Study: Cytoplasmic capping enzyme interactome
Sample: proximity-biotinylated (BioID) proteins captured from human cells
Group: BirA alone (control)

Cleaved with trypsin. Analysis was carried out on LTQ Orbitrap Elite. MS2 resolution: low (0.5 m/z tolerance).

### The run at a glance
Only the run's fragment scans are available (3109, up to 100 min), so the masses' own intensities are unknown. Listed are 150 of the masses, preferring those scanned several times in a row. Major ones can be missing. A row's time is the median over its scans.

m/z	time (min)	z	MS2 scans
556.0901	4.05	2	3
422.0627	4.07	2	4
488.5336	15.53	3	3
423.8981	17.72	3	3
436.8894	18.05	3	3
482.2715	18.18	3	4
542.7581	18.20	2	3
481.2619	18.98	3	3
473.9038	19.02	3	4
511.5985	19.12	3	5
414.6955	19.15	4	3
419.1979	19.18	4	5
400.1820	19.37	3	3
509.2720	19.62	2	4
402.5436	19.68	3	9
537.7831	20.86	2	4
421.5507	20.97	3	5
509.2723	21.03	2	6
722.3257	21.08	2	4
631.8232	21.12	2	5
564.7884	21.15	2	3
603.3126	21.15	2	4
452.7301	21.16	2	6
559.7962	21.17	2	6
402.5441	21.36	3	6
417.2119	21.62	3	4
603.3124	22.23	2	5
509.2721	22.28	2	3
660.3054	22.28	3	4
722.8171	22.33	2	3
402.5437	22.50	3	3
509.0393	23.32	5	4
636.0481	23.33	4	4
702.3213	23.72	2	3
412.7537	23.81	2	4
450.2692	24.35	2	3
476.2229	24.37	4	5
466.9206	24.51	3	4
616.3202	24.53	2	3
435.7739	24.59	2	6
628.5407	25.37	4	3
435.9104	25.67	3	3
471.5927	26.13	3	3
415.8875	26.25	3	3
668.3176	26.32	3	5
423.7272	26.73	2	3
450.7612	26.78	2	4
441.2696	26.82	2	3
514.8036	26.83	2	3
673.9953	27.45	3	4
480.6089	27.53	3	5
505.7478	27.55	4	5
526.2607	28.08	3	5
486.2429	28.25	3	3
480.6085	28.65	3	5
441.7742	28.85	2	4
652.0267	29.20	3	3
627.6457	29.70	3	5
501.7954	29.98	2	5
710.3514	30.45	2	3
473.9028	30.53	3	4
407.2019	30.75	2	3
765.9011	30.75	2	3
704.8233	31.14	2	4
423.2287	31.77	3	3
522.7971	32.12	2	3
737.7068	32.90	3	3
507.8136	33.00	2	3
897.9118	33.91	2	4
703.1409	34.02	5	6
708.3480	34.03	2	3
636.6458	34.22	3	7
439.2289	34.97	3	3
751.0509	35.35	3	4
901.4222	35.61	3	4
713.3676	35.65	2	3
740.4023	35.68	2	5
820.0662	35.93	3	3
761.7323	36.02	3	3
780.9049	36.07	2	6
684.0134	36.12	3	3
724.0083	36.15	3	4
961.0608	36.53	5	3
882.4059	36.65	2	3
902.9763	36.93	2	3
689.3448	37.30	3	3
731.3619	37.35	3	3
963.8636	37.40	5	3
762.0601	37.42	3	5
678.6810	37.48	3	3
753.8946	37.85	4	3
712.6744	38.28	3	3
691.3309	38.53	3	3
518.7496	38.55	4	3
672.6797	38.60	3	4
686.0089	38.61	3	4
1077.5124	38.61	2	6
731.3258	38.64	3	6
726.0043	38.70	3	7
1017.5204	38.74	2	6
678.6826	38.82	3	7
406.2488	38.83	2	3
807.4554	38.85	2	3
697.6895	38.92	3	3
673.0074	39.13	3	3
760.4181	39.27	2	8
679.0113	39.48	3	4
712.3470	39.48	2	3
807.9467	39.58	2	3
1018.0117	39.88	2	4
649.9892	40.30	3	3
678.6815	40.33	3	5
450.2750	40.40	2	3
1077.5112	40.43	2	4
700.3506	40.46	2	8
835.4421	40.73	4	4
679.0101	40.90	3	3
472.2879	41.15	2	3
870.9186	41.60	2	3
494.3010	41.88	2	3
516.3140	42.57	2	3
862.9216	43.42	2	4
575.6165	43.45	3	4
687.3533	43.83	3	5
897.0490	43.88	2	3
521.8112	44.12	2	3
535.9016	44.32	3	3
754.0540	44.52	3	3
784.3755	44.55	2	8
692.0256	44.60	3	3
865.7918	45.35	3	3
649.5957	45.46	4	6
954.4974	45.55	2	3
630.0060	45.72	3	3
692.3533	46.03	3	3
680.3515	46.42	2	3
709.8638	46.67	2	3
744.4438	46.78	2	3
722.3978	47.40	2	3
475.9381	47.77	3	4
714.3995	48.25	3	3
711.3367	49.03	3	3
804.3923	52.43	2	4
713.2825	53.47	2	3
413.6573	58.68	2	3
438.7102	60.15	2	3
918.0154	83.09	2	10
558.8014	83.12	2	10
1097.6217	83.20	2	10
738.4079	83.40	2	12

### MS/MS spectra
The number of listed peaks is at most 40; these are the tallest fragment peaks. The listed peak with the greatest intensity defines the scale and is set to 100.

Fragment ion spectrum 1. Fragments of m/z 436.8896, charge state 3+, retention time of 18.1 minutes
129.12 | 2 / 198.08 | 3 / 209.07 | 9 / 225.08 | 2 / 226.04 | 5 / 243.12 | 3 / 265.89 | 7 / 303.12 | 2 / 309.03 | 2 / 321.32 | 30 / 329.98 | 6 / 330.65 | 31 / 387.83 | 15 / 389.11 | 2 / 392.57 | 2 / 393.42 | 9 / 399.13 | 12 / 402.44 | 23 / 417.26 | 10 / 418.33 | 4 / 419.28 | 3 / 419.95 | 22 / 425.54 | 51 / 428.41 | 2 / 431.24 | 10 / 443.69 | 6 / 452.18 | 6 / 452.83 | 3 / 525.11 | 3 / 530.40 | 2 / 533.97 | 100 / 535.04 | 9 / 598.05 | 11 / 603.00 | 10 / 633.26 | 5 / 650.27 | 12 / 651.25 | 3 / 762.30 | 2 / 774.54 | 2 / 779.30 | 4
Interpreted peaks: 209.07 y3++; 226.04 b2-NH3; 243.12 b2; 265.89 y4++; 321.32 y5-H2O++; 330.65 y5++; 387.83 y6++; 399.13 y9+++ or y3-H2O; 417.26 y3; 418.33 y3 isotope; 431.24 parent-H2O+++; 452.18 y7++; 530.40 y4; 533.97 y8++; 598.05 y9++; 633.26 b5-NH3; 650.27 b5; 651.25 b5 isotope; 774.54 y6; 779.30 b6
ID: NKYEDEINKR (99%)
Protein: Keratin, type II cytoskeletal 1 (KRT1, P04264) (or a close relative), a common contaminant

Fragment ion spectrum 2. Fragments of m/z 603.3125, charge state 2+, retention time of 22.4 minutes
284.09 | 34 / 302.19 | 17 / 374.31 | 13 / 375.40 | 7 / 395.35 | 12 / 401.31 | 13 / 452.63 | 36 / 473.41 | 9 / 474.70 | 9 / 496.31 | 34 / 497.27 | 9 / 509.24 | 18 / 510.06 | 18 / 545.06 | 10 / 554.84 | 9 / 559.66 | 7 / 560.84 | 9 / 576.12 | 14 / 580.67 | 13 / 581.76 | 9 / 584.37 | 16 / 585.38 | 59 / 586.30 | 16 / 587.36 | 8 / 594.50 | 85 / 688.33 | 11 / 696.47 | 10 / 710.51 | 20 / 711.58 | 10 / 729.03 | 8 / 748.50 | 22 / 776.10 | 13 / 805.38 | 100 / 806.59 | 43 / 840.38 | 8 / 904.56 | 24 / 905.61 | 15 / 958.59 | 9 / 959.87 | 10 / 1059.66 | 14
Interpreted peaks: 302.19 b3; 395.35 y3; 401.31 b4; 452.63 y8++; 496.31 y4; 497.27 y4 isotope; 559.66 y10++; 594.50 parent-H2O++; 710.51 b7; 711.58 b7 isotope; 748.50 y6; 805.38 y7; 904.56 y8; 905.61 y8 isotope; 958.59 b9; 1059.66 b10
ID: STLVGHDTFTK (99%)
Protein: Streptavidin (P22629, Streptomyces avidinii), a common contaminant

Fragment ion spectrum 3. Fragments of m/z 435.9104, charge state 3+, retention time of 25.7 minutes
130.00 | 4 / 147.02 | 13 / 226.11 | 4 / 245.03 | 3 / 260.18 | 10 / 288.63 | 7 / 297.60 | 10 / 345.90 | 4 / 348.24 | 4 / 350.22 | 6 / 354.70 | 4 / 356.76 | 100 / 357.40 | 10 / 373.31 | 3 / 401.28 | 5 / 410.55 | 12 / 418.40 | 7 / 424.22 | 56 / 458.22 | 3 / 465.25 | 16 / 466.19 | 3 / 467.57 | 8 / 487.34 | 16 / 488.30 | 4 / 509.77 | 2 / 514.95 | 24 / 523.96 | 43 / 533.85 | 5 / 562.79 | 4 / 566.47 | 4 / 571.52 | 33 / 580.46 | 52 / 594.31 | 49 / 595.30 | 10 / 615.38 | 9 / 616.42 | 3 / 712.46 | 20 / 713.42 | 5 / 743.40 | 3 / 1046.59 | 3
Interpreted peaks: 130.00 y1-NH3; 147.02 y1; 260.18 y2; 288.63 b5-H2O++; 297.60 b5++; 350.22 b3; 356.76 y6++; 373.31 y3; 401.28 b7-H2O++; 410.55 b7++; 458.22 b8-H2O++; 465.25 b4; 466.19 b4 isotope; 467.57 b8++; 487.34 y4; 488.30 y4 isotope; 514.95 b9-H2O++; 523.96 b9++; 571.52 b10-H2O++; 580.46 b10++; 594.31 b5; 595.30 b5 isotope; 615.38 y5; 616.42 y5 isotope; 712.46 y6; 713.42 y6 isotope; 1046.59 b9
ID: HLVDEPQNLIK (99%)
Protein: Albumin (ALB, P02769, Bos taurus), a common contaminant

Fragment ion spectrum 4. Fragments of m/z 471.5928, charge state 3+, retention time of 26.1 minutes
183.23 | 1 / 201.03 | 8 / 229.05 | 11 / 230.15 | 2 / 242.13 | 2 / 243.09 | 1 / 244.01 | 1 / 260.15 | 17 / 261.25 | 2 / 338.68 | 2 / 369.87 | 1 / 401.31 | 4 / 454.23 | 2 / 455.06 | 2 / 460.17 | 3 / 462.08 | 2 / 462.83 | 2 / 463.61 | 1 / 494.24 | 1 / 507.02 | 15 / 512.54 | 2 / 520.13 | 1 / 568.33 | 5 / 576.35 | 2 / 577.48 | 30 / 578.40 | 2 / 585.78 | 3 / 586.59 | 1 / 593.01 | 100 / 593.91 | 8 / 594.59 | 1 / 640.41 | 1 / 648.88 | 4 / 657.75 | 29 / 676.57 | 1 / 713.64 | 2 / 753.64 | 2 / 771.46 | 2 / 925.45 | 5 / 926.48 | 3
Interpreted peaks: 201.03 a2 or b4++; 229.05 b2; 242.13 y2-H2O; 260.15 y2; 401.31 b4; 454.23 b9-H2O++; 507.02 y9++; 568.33 b11-H2O++; 577.48 b11++; 593.01 y11++; 657.75 y12++; 771.46 y7; 925.45 b9; 926.48 b9 isotope
ID: VEGDLKGPEIDIK (99%)
Protein: Neuroblast differentiation-associated protein AHNAK (AHNAK, Q09666)

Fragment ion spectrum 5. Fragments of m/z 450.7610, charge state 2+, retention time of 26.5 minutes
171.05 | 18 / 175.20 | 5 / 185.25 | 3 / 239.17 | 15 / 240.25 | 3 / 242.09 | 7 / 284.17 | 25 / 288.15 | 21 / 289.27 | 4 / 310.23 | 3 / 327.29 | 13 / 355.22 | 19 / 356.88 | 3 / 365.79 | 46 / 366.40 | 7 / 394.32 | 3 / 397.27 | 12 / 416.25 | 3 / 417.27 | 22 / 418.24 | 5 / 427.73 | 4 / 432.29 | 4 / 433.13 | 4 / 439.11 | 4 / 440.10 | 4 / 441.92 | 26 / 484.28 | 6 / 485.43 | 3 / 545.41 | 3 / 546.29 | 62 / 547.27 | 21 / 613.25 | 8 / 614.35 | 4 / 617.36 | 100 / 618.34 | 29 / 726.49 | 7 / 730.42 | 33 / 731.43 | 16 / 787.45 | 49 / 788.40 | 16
Interpreted peaks: 171.05 b2; 175.20 y1; 284.17 b3; 288.15 y2; 327.29 a4; 355.22 b4; 365.79 y6++; 394.32 y7++; 417.27 y3; 418.24 y3 isotope; 441.92 parent-H2O++; 484.28 b5; 546.29 y4; 547.27 y4 isotope; 613.25 b6; 614.35 b6 isotope; 617.36 y5; 618.34 y5 isotope; 726.49 b7; 730.42 y6; 731.43 y6 isotope; 787.45 y7; 788.40 y7 isotope
ID: IGLAEEIR (99%)
Protein: Acetyl-CoA carboxylase 1 (ACACA, Q13085)

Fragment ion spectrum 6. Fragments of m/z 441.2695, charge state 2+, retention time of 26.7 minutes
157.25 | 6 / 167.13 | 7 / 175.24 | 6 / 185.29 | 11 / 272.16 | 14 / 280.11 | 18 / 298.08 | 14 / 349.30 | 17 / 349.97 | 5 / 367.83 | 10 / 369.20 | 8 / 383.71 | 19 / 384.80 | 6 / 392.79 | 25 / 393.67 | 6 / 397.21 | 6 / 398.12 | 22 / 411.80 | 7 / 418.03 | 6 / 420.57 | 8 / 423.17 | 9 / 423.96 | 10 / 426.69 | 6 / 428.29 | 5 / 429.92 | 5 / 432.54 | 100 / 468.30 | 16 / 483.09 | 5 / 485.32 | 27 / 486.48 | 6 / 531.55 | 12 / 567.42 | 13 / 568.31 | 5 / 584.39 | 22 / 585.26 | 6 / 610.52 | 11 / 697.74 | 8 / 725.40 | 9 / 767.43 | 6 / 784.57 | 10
Interpreted peaks: 167.13 b2-H2O; 175.24 y1; 185.29 b2; 272.16 y2; 280.11 b3-H2O; 298.08 b3; 349.30 y6++; 392.79 y7++; 397.21 b4; 428.29 y3; 432.54 parent-H2O++; 468.30 y4-NH3; 485.32 y4; 486.48 y4 isotope; 567.42 y5-NH3; 568.31 y5-NH3 isotope; 584.39 y5; 585.26 y5 isotope; 610.52 b6; 767.43 y7-NH3; 784.57 y7
ID: PSIVGRPR (99%)
Protein: Actin, cytoplasmic 2 (ACTG1, P63261) (or a close relative)

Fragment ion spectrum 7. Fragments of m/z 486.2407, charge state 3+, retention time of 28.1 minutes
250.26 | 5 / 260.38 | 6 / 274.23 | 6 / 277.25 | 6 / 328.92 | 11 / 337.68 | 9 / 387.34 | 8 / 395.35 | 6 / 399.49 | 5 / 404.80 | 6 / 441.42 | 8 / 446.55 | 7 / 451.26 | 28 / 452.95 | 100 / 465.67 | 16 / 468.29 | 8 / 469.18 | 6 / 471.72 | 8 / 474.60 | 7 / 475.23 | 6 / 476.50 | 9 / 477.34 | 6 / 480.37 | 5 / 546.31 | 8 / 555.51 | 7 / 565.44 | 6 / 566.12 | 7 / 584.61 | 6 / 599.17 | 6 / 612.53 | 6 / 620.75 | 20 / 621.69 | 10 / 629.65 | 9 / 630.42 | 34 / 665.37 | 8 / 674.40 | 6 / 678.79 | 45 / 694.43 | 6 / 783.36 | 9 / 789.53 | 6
Interpreted peaks: 337.68 y5++; 395.35 y6++; 441.42 b4; 452.95 y11+++; 546.31 y4; 555.51 b5; 565.44 y9++; 674.40 y5; 678.79 y11++; 783.36 b7; 789.53 y6
ID: TPELNLDQFHDK (99%)
Protein: Calnexin (CANX, P27824)

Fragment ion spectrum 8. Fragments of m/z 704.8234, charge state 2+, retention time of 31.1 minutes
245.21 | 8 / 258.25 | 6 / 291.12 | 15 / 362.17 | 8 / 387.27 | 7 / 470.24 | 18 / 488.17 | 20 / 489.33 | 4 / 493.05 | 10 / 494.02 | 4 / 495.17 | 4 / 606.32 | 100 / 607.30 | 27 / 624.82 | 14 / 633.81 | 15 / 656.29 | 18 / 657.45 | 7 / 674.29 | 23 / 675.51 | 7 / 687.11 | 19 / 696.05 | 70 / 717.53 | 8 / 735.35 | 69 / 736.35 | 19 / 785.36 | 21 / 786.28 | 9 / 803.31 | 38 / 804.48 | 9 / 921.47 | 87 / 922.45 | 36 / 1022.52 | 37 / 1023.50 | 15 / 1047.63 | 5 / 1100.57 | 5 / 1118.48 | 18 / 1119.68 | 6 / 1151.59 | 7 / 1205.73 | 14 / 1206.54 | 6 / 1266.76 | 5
Interpreted peaks: 258.25 b3; 291.12 y3; 362.17 y4; 387.27 b4; 470.24 b5-H2O; 488.17 b5; 489.33 b5 isotope; 606.32 y6; 607.30 y6 isotope; 624.82 y11-H2O++; 633.81 y11++; 656.29 b6-H2O; 657.45 b6-H2O isotope; 674.29 b6; 696.05 parent-H2O++; 735.35 y7; 736.35 y7 isotope; 785.36 b7-H2O; 786.28 b7-H2O isotope; 803.31 b7; 804.48 b7 isotope; 921.47 y8; 922.45 y8 isotope; 1022.52 y9; 1023.50 y9 isotope; 1047.63 b9; 1100.57 b10-H2O; 1118.48 b10; 1119.68 b10 isotope; 1151.59 y10; 1266.76 y11
ID: AADETWEPFASGK (99%)
Protein: Transthyretin (TTR, O46375, Bos taurus), a common contaminant

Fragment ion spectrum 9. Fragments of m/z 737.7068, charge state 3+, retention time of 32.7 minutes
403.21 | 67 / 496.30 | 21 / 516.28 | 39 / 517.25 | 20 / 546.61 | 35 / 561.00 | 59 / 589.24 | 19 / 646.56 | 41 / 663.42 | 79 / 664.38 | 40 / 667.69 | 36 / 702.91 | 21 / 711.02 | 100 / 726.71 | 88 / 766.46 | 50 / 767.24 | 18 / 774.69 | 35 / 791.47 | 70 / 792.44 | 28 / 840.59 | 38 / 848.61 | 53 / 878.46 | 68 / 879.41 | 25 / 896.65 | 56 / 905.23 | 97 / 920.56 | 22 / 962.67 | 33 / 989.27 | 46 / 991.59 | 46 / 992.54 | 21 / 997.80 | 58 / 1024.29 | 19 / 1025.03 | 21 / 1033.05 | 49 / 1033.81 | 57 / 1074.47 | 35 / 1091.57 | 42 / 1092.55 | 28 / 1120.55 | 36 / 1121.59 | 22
Interpreted peaks: 403.21 y4; 496.30 b9++; 516.28 y5; 546.61 y10++; 561.00 b10++; 589.24 b11++; 646.56 b12++; 663.42 y6; 667.69 y12++; 711.02 b13++; 774.69 y14++ or b14++; 791.47 y7; 792.44 y7 isotope; 848.61 b15++; 878.46 b8; 879.41 b8 isotope; 905.23 b16++; 920.56 y8; 991.59 b9; 992.54 b9 isotope; 997.80 b18++; 1024.29 b19-H2O++; 1033.05 b19++; 1091.57 y10; 1092.55 y10 isotope; 1120.55 b10; 1121.59 b10 isotope
ID: LGEHNIDVLEGNEQFINAAK (99%)
Protein: Trypsin (P00761, Sus scrofa), a common contaminant

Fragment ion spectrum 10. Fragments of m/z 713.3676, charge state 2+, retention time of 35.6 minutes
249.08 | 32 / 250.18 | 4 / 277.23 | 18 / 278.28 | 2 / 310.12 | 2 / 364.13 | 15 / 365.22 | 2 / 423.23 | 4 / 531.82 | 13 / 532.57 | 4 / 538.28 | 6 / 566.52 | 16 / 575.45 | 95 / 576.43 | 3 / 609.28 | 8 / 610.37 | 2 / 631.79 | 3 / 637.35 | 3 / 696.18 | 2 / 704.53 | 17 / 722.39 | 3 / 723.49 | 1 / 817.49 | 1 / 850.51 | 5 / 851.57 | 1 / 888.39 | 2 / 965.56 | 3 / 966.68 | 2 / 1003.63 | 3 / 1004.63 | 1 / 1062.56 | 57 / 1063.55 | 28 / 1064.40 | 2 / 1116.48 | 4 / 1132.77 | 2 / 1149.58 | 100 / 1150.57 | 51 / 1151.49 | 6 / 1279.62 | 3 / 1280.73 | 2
Interpreted peaks: 249.08 a2; 277.23 b2; 310.12 y2; 364.13 b3; 365.22 b3 isotope; 423.23 y3; 531.82 y9++; 538.28 y4; 566.52 y10-H2O++; 575.45 y10++; 609.28 y5; 610.37 y5 isotope; 631.79 y11++; 704.53 parent-H2O++; 722.39 y6; 723.49 y6 isotope; 817.49 b7; 850.51 y7; 851.57 y7 isotope; 888.39 b8; 965.56 y8; 966.68 y8 isotope; 1003.63 b9; 1004.63 b9 isotope; 1062.56 y9; 1063.55 y9 isotope; 1116.48 b10; 1149.58 y10; 1150.57 y10 isotope; 1279.62 b11; 1280.73 b11 isotope
ID: YISPDQLADLYK (99%)
Protein: Alpha-enolase (ENO1, P06733)

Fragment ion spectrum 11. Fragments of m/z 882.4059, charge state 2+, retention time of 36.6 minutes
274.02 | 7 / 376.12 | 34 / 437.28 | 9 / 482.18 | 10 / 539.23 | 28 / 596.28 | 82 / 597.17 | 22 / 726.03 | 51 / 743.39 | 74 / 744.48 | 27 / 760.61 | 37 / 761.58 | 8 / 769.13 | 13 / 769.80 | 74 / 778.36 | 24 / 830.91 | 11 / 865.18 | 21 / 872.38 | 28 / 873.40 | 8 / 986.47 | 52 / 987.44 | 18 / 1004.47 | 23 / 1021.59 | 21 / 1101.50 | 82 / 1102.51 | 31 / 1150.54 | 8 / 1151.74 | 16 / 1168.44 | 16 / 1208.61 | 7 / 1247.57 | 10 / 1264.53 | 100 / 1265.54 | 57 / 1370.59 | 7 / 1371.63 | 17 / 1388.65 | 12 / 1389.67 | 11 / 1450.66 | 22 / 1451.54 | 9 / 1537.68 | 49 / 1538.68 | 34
Interpreted peaks: 376.12 y3; 482.18 b4-H2O; 539.23 y4; 596.28 y5; 597.17 y5 isotope; 726.03 y11++; 743.39 y6; 744.48 y6 isotope; 769.80 y12++; 778.36 b6; 872.38 y7; 986.47 y8; 987.44 y8 isotope; 1004.47 b8-NH3; 1021.59 b8; 1101.50 y9; 1102.51 y9 isotope; 1150.54 b9-H2O; 1168.44 b9; 1208.61 b10-NH3; 1247.57 y10-NH3; 1264.53 y10; 1265.54 y10 isotope; 1370.59 b11-H2O; 1371.63 b11-NH3; 1388.65 b11; 1389.67 b11 isotope; 1450.66 y11; 1451.54 y11 isotope; 1537.68 y12; 1538.68 y12 isotope
ID: LISWYDNEFGYSNR (99%)
Protein: Glyceraldehyde-3-phosphate dehydrogenase (GAPDH, P04406)

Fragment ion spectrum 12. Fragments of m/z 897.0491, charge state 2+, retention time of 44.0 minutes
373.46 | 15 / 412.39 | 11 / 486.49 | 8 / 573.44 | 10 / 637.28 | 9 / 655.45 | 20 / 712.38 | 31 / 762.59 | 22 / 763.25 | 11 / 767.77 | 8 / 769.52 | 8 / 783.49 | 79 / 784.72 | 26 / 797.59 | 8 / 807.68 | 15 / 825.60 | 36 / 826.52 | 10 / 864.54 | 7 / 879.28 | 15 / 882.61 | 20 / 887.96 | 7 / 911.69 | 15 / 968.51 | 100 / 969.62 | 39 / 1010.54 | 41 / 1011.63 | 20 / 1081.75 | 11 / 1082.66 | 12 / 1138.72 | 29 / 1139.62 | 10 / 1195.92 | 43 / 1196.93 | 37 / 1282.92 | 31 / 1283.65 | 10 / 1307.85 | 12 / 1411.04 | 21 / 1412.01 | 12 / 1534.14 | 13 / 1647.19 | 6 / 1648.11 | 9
Interpreted peaks: 373.46 y3; 412.39 a5; 486.49 y4; 573.44 y5; 637.28 b8-H2O; 655.45 b8; 712.38 b9; 762.59 y16++; 783.49 y7; 797.59 a10; 807.68 b10-H2O; 825.60 b10; 826.52 b10 isotope; 864.54 b11-H2O; 882.61 b11; 887.96 parent-H2O++; 911.69 y8; 968.51 y9; 969.62 y9 isotope; 1010.54 b12; 1011.63 b12 isotope; 1081.75 y10; 1138.72 y11; 1139.62 y11 isotope; 1195.92 y12; 1196.93 y12 isotope; 1282.92 y13; 1307.85 b15; 1411.04 y15; 1412.01 y15 isotope; 1534.14 b17; 1647.19 b18
ID: VAVLGASGGIGQPLSLLLK (99%)
Protein: Malate dehydrogenase, mitochondrial (MDH2, P40926)

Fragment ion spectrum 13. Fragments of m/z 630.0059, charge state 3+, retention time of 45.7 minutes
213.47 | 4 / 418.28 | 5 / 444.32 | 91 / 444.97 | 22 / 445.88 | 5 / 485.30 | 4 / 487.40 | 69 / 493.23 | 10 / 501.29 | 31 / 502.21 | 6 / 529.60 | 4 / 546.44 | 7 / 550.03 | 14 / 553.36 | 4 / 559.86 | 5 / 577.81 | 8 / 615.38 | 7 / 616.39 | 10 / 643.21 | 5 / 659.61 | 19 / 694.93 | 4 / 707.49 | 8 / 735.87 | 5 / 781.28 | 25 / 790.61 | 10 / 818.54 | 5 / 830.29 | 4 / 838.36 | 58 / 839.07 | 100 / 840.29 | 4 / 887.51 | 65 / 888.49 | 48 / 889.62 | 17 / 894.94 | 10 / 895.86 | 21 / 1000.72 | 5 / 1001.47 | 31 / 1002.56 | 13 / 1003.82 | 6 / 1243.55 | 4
Interpreted peaks: 213.47 b2; 418.28 y4; 444.32 y8++; 501.29 b8++ or y9++; 546.44 y5; 550.03 b9++; 615.38 b10++; 643.21 y11++; 659.61 y6; 707.49 y12++; 735.87 b12++; 781.28 y13++; 790.61 y7; 838.36 y14++; 887.51 y8; 894.94 y15++; 1000.72 y9; 1001.47 b8; 1002.56 b8 isotope
ID: VLDFEHFLPMLQTVAK (99%)
Protein: Myosin light polypeptide 6 (MYL6, P60660)

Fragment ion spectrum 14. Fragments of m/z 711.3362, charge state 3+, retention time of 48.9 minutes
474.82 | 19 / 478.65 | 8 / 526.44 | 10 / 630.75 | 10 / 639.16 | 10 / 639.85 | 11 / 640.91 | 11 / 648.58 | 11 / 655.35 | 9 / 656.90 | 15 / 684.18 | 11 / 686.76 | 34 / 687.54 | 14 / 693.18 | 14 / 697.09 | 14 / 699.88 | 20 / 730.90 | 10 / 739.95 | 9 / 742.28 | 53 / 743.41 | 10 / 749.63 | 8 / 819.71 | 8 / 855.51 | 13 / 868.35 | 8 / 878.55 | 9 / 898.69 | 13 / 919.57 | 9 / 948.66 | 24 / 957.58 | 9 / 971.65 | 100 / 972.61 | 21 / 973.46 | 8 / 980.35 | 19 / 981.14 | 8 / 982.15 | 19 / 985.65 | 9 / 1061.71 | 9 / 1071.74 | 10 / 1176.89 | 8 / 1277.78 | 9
Interpreted peaks: 474.82 b9++; 526.44 y4; 655.35 y5; 684.18 y12-H2O++; 686.76 b13-H2O++; 693.18 y12++; 742.28 y6; 743.41 y6 isotope; 749.63 y13++; 819.71 b8; 855.51 y7; 948.66 b9; 971.65 y17-H2O++; 1061.71 b10; 1071.74 y9; 1176.89 b11; 1277.78 b12
ID: TAFDEAIAELDTLSEESYK (99%)
Protein: 14-3-3 protein zeta/delta (YWHAZ, P63104)

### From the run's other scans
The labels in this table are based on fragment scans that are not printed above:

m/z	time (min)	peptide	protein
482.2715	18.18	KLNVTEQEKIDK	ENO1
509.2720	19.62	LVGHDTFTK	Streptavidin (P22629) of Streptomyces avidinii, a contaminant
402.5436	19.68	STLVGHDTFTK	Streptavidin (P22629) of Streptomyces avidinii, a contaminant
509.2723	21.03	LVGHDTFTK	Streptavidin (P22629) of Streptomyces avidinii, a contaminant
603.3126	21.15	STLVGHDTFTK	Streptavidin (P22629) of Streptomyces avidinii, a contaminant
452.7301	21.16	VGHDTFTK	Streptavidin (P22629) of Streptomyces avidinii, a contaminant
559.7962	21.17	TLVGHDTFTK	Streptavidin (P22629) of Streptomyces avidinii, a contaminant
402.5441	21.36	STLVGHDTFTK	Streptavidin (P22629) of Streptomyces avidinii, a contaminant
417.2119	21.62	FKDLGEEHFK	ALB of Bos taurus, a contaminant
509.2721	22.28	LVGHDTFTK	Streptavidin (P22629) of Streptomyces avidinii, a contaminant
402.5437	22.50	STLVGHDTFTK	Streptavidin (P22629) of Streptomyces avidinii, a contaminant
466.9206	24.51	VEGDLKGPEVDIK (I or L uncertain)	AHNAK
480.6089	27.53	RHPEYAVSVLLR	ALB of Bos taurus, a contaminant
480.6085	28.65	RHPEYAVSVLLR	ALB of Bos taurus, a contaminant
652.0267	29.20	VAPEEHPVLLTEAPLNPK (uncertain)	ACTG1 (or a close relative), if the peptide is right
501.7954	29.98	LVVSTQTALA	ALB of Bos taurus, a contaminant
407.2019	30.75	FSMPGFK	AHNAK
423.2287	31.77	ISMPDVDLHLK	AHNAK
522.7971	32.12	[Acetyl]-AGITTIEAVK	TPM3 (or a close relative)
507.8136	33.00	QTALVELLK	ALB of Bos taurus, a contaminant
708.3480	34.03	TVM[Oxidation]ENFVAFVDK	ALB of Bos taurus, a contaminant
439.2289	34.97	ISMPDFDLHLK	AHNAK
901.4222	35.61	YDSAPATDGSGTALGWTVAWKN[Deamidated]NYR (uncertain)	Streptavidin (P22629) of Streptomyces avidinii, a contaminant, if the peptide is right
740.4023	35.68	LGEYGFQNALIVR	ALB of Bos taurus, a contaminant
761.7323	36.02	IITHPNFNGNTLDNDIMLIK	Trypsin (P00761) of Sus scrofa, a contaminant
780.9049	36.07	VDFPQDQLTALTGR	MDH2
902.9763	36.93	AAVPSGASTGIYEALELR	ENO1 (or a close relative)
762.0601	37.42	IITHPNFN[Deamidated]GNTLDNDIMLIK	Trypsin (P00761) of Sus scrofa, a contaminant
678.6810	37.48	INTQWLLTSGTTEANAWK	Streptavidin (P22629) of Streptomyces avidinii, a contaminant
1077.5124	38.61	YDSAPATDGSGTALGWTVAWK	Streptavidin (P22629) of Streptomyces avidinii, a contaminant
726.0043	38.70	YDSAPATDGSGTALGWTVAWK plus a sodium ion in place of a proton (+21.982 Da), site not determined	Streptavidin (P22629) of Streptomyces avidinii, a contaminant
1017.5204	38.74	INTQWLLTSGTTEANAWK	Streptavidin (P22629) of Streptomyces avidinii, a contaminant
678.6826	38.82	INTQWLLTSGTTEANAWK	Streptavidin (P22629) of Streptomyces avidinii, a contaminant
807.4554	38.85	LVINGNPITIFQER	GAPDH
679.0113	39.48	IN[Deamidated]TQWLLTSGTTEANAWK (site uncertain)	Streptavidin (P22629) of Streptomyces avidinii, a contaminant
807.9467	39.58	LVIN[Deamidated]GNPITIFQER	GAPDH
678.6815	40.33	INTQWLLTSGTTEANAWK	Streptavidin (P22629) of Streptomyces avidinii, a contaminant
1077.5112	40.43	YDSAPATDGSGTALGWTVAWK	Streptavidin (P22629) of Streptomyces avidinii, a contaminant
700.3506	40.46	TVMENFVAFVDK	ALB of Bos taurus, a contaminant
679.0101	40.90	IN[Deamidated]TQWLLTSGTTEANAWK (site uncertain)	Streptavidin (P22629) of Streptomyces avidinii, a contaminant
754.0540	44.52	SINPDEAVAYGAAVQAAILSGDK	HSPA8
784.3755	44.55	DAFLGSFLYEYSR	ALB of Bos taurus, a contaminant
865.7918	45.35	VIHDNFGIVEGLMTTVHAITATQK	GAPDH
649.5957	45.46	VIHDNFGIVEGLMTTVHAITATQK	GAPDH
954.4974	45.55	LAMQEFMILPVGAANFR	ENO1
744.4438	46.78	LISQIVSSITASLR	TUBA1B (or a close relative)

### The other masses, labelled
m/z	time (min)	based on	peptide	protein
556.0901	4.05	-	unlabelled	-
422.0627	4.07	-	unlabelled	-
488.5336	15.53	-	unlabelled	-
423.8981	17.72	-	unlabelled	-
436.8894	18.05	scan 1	NKYEDEINKR	KRT1 (or a close relative), a contaminant
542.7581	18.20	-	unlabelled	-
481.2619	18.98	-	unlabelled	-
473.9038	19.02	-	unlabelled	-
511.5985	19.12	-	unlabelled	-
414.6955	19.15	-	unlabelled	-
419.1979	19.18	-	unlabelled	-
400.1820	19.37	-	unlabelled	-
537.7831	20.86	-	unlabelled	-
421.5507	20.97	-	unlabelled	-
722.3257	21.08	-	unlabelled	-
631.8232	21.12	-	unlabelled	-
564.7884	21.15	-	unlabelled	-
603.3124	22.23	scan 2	STLVGHDTFTK	Streptavidin (P22629) of Streptomyces avidinii, a contaminant
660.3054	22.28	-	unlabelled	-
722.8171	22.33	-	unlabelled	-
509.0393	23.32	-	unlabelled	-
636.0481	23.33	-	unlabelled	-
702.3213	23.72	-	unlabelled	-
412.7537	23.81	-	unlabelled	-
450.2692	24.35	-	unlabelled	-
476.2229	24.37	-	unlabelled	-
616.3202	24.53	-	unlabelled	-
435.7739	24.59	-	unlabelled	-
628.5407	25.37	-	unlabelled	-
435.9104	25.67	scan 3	HLVDEPQNLIK	ALB of Bos taurus, a contaminant
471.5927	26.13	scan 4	VEGDLKGPEIDIK	AHNAK
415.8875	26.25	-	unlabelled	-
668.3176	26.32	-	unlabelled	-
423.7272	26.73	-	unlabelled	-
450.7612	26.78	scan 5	IGLAEEIR	ACACA
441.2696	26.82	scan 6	PSIVGRPR	ACTG1 (or a close relative)
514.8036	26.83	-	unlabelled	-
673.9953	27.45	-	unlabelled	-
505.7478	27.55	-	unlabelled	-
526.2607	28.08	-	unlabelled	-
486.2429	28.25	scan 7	TPELNLDQFHDK	CANX
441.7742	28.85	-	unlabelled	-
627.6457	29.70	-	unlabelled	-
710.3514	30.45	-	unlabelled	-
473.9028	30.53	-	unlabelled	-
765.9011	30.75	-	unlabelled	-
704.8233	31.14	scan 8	AADETWEPFASGK	TTR of Bos taurus, a contaminant
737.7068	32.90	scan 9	LGEHNIDVLEGNEQFINAAK	Trypsin (P00761) of Sus scrofa, a contaminant
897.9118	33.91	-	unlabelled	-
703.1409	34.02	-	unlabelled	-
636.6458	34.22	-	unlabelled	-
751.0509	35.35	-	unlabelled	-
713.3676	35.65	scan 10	YISPDQLADLYK	ENO1
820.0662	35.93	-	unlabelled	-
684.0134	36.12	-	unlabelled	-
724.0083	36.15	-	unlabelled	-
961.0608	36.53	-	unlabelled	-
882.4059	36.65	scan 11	LISWYDNEFGYSNR	GAPDH
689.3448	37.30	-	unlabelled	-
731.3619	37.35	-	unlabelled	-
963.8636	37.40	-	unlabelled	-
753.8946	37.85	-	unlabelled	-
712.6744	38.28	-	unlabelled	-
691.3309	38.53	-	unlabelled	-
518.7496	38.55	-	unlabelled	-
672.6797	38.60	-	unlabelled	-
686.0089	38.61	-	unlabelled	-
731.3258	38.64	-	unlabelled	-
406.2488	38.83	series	likely a PEG-type polymer or detergent, in a series 44.026 Da apart in neutral mass	-
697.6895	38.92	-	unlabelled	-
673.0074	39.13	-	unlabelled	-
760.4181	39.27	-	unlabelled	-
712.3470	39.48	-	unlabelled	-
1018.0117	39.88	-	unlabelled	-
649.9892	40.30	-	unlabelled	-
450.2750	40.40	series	likely a PEG-type polymer or detergent, in a series 44.026 Da apart in neutral mass	-
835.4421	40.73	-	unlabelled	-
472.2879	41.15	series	likely a PEG-type polymer or detergent, in a series 44.026 Da apart in neutral mass	-
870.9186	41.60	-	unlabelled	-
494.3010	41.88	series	likely a PEG-type polymer or detergent, in a series 44.026 Da apart in neutral mass	-
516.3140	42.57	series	likely a PEG-type polymer or detergent, in a series 44.026 Da apart in neutral mass	-
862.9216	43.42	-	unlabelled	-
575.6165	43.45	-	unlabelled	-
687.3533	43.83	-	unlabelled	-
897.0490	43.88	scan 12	VAVLGASGGIGQPLSLLLK	MDH2
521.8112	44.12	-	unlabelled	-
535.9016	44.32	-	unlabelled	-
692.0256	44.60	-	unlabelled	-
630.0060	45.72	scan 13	VLDFEHFLPMLQTVAK	MYL6
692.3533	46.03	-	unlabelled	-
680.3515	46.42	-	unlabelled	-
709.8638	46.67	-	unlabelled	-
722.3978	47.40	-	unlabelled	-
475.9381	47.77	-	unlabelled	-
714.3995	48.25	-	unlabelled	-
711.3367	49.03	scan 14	TAFDEAIAELDTLSEESYK	YWHAZ
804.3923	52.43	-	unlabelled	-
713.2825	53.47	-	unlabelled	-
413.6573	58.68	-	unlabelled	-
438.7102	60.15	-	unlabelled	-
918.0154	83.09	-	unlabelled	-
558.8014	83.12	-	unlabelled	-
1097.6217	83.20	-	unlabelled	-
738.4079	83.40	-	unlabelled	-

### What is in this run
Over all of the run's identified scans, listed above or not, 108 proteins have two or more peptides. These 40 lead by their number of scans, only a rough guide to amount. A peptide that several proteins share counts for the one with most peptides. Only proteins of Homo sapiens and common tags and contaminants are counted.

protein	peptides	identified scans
Streptavidin (P22629, Streptomyces avidinii), a common contaminant	28	340
Neuroblast differentiation-associated protein AHNAK (AHNAK, Q09666)	107	139
Albumin (ALB, P02769, Bos taurus), a common contaminant	25	83
Filamin-A (FLNA, P21333)	55	74
Acetyl-CoA carboxylase 1 (ACACA, Q13085)	38	46
Glyceraldehyde-3-phosphate dehydrogenase (GAPDH, P04406)	19	46
Alpha-enolase (ENO1, P06733)	18	36
Heat shock cognate 71 kDa protein (HSPA8, P11142)	23	35
Endoplasmic reticulum chaperone BiP (HSPA5, P11021)	22	26
Protein disulfide-isomerase (P4HB, P07237)	15	23
Keratin, type II cytoskeletal 1 (KRT1, P04264), a common contaminant	17	22
Actin, cytoplasmic 2 (ACTG1, P63261) (or a close relative)	14	22
Malate dehydrogenase, mitochondrial (MDH2, P40926)	11	22
60 kDa heat shock protein, mitochondrial (HSPD1, P10809)	15	21
Trypsin (P00761, Sus scrofa), a common contaminant	4	21
Bifunctional ligase/repressor BirA (birA, P06709, Escherichia coli), a common contaminant	11	19
14-3-3 protein zeta/delta (YWHAZ, P63104)	9	17
Tubulin beta chain (TUBB, P07437)	11	15
Tubulin alpha-1B chain (TUBA1B, P68363) (or a close relative)	8	15
10 kDa heat shock protein, mitochondrial (HSPE1, P61604)	8	13
Triosephosphate isomerase (TPI1, P60174)	8	13
Stress-induced-phosphoprotein 1 (STIP1, P31948)	12	12
Elongation factor 1-delta (EEF1D, P29692)	10	12
Transgelin-2 (TAGLN2, P37802)	8	12
Transthyretin (TTR, O46375, Bos taurus), a common contaminant	6	11
Peroxiredoxin-1 (PRDX1, Q06830)	9	10
Heat shock protein HSP 90-beta (HSP90AB1, P08238) (or a close relative)	8	10
Annexin A1 (ANXA1, P04083)	8	10
Pyruvate kinase PKM (PKM, P14618)	7	10
Annexin A2 (ANXA2, P07355)	9	9
Protein disulfide-isomerase A3 (PDIA3, P30101)	8	9
Stress-70 protein, mitochondrial (HSPA9, P38646)	8	9
Ezrin (EZR, P15311)	8	9
Heat shock protein beta-1 (HSPB1, P04792)	7	9
Myosin light polypeptide 6 (MYL6, P60660)	5	9
Peptidyl-prolyl cis-trans isomerase A (PPIA, P62937)	7	8
Nucleoside diphosphate kinase B (NME2, P22392)	7	8
Protein SET (SET, Q01105)	5	8
Phosphoglycerate mutase 1 (PGAM1, P18669)	7	7
Keratin, type I cytoskeletal 9 (KRT9, P35527), a common contaminant	6	7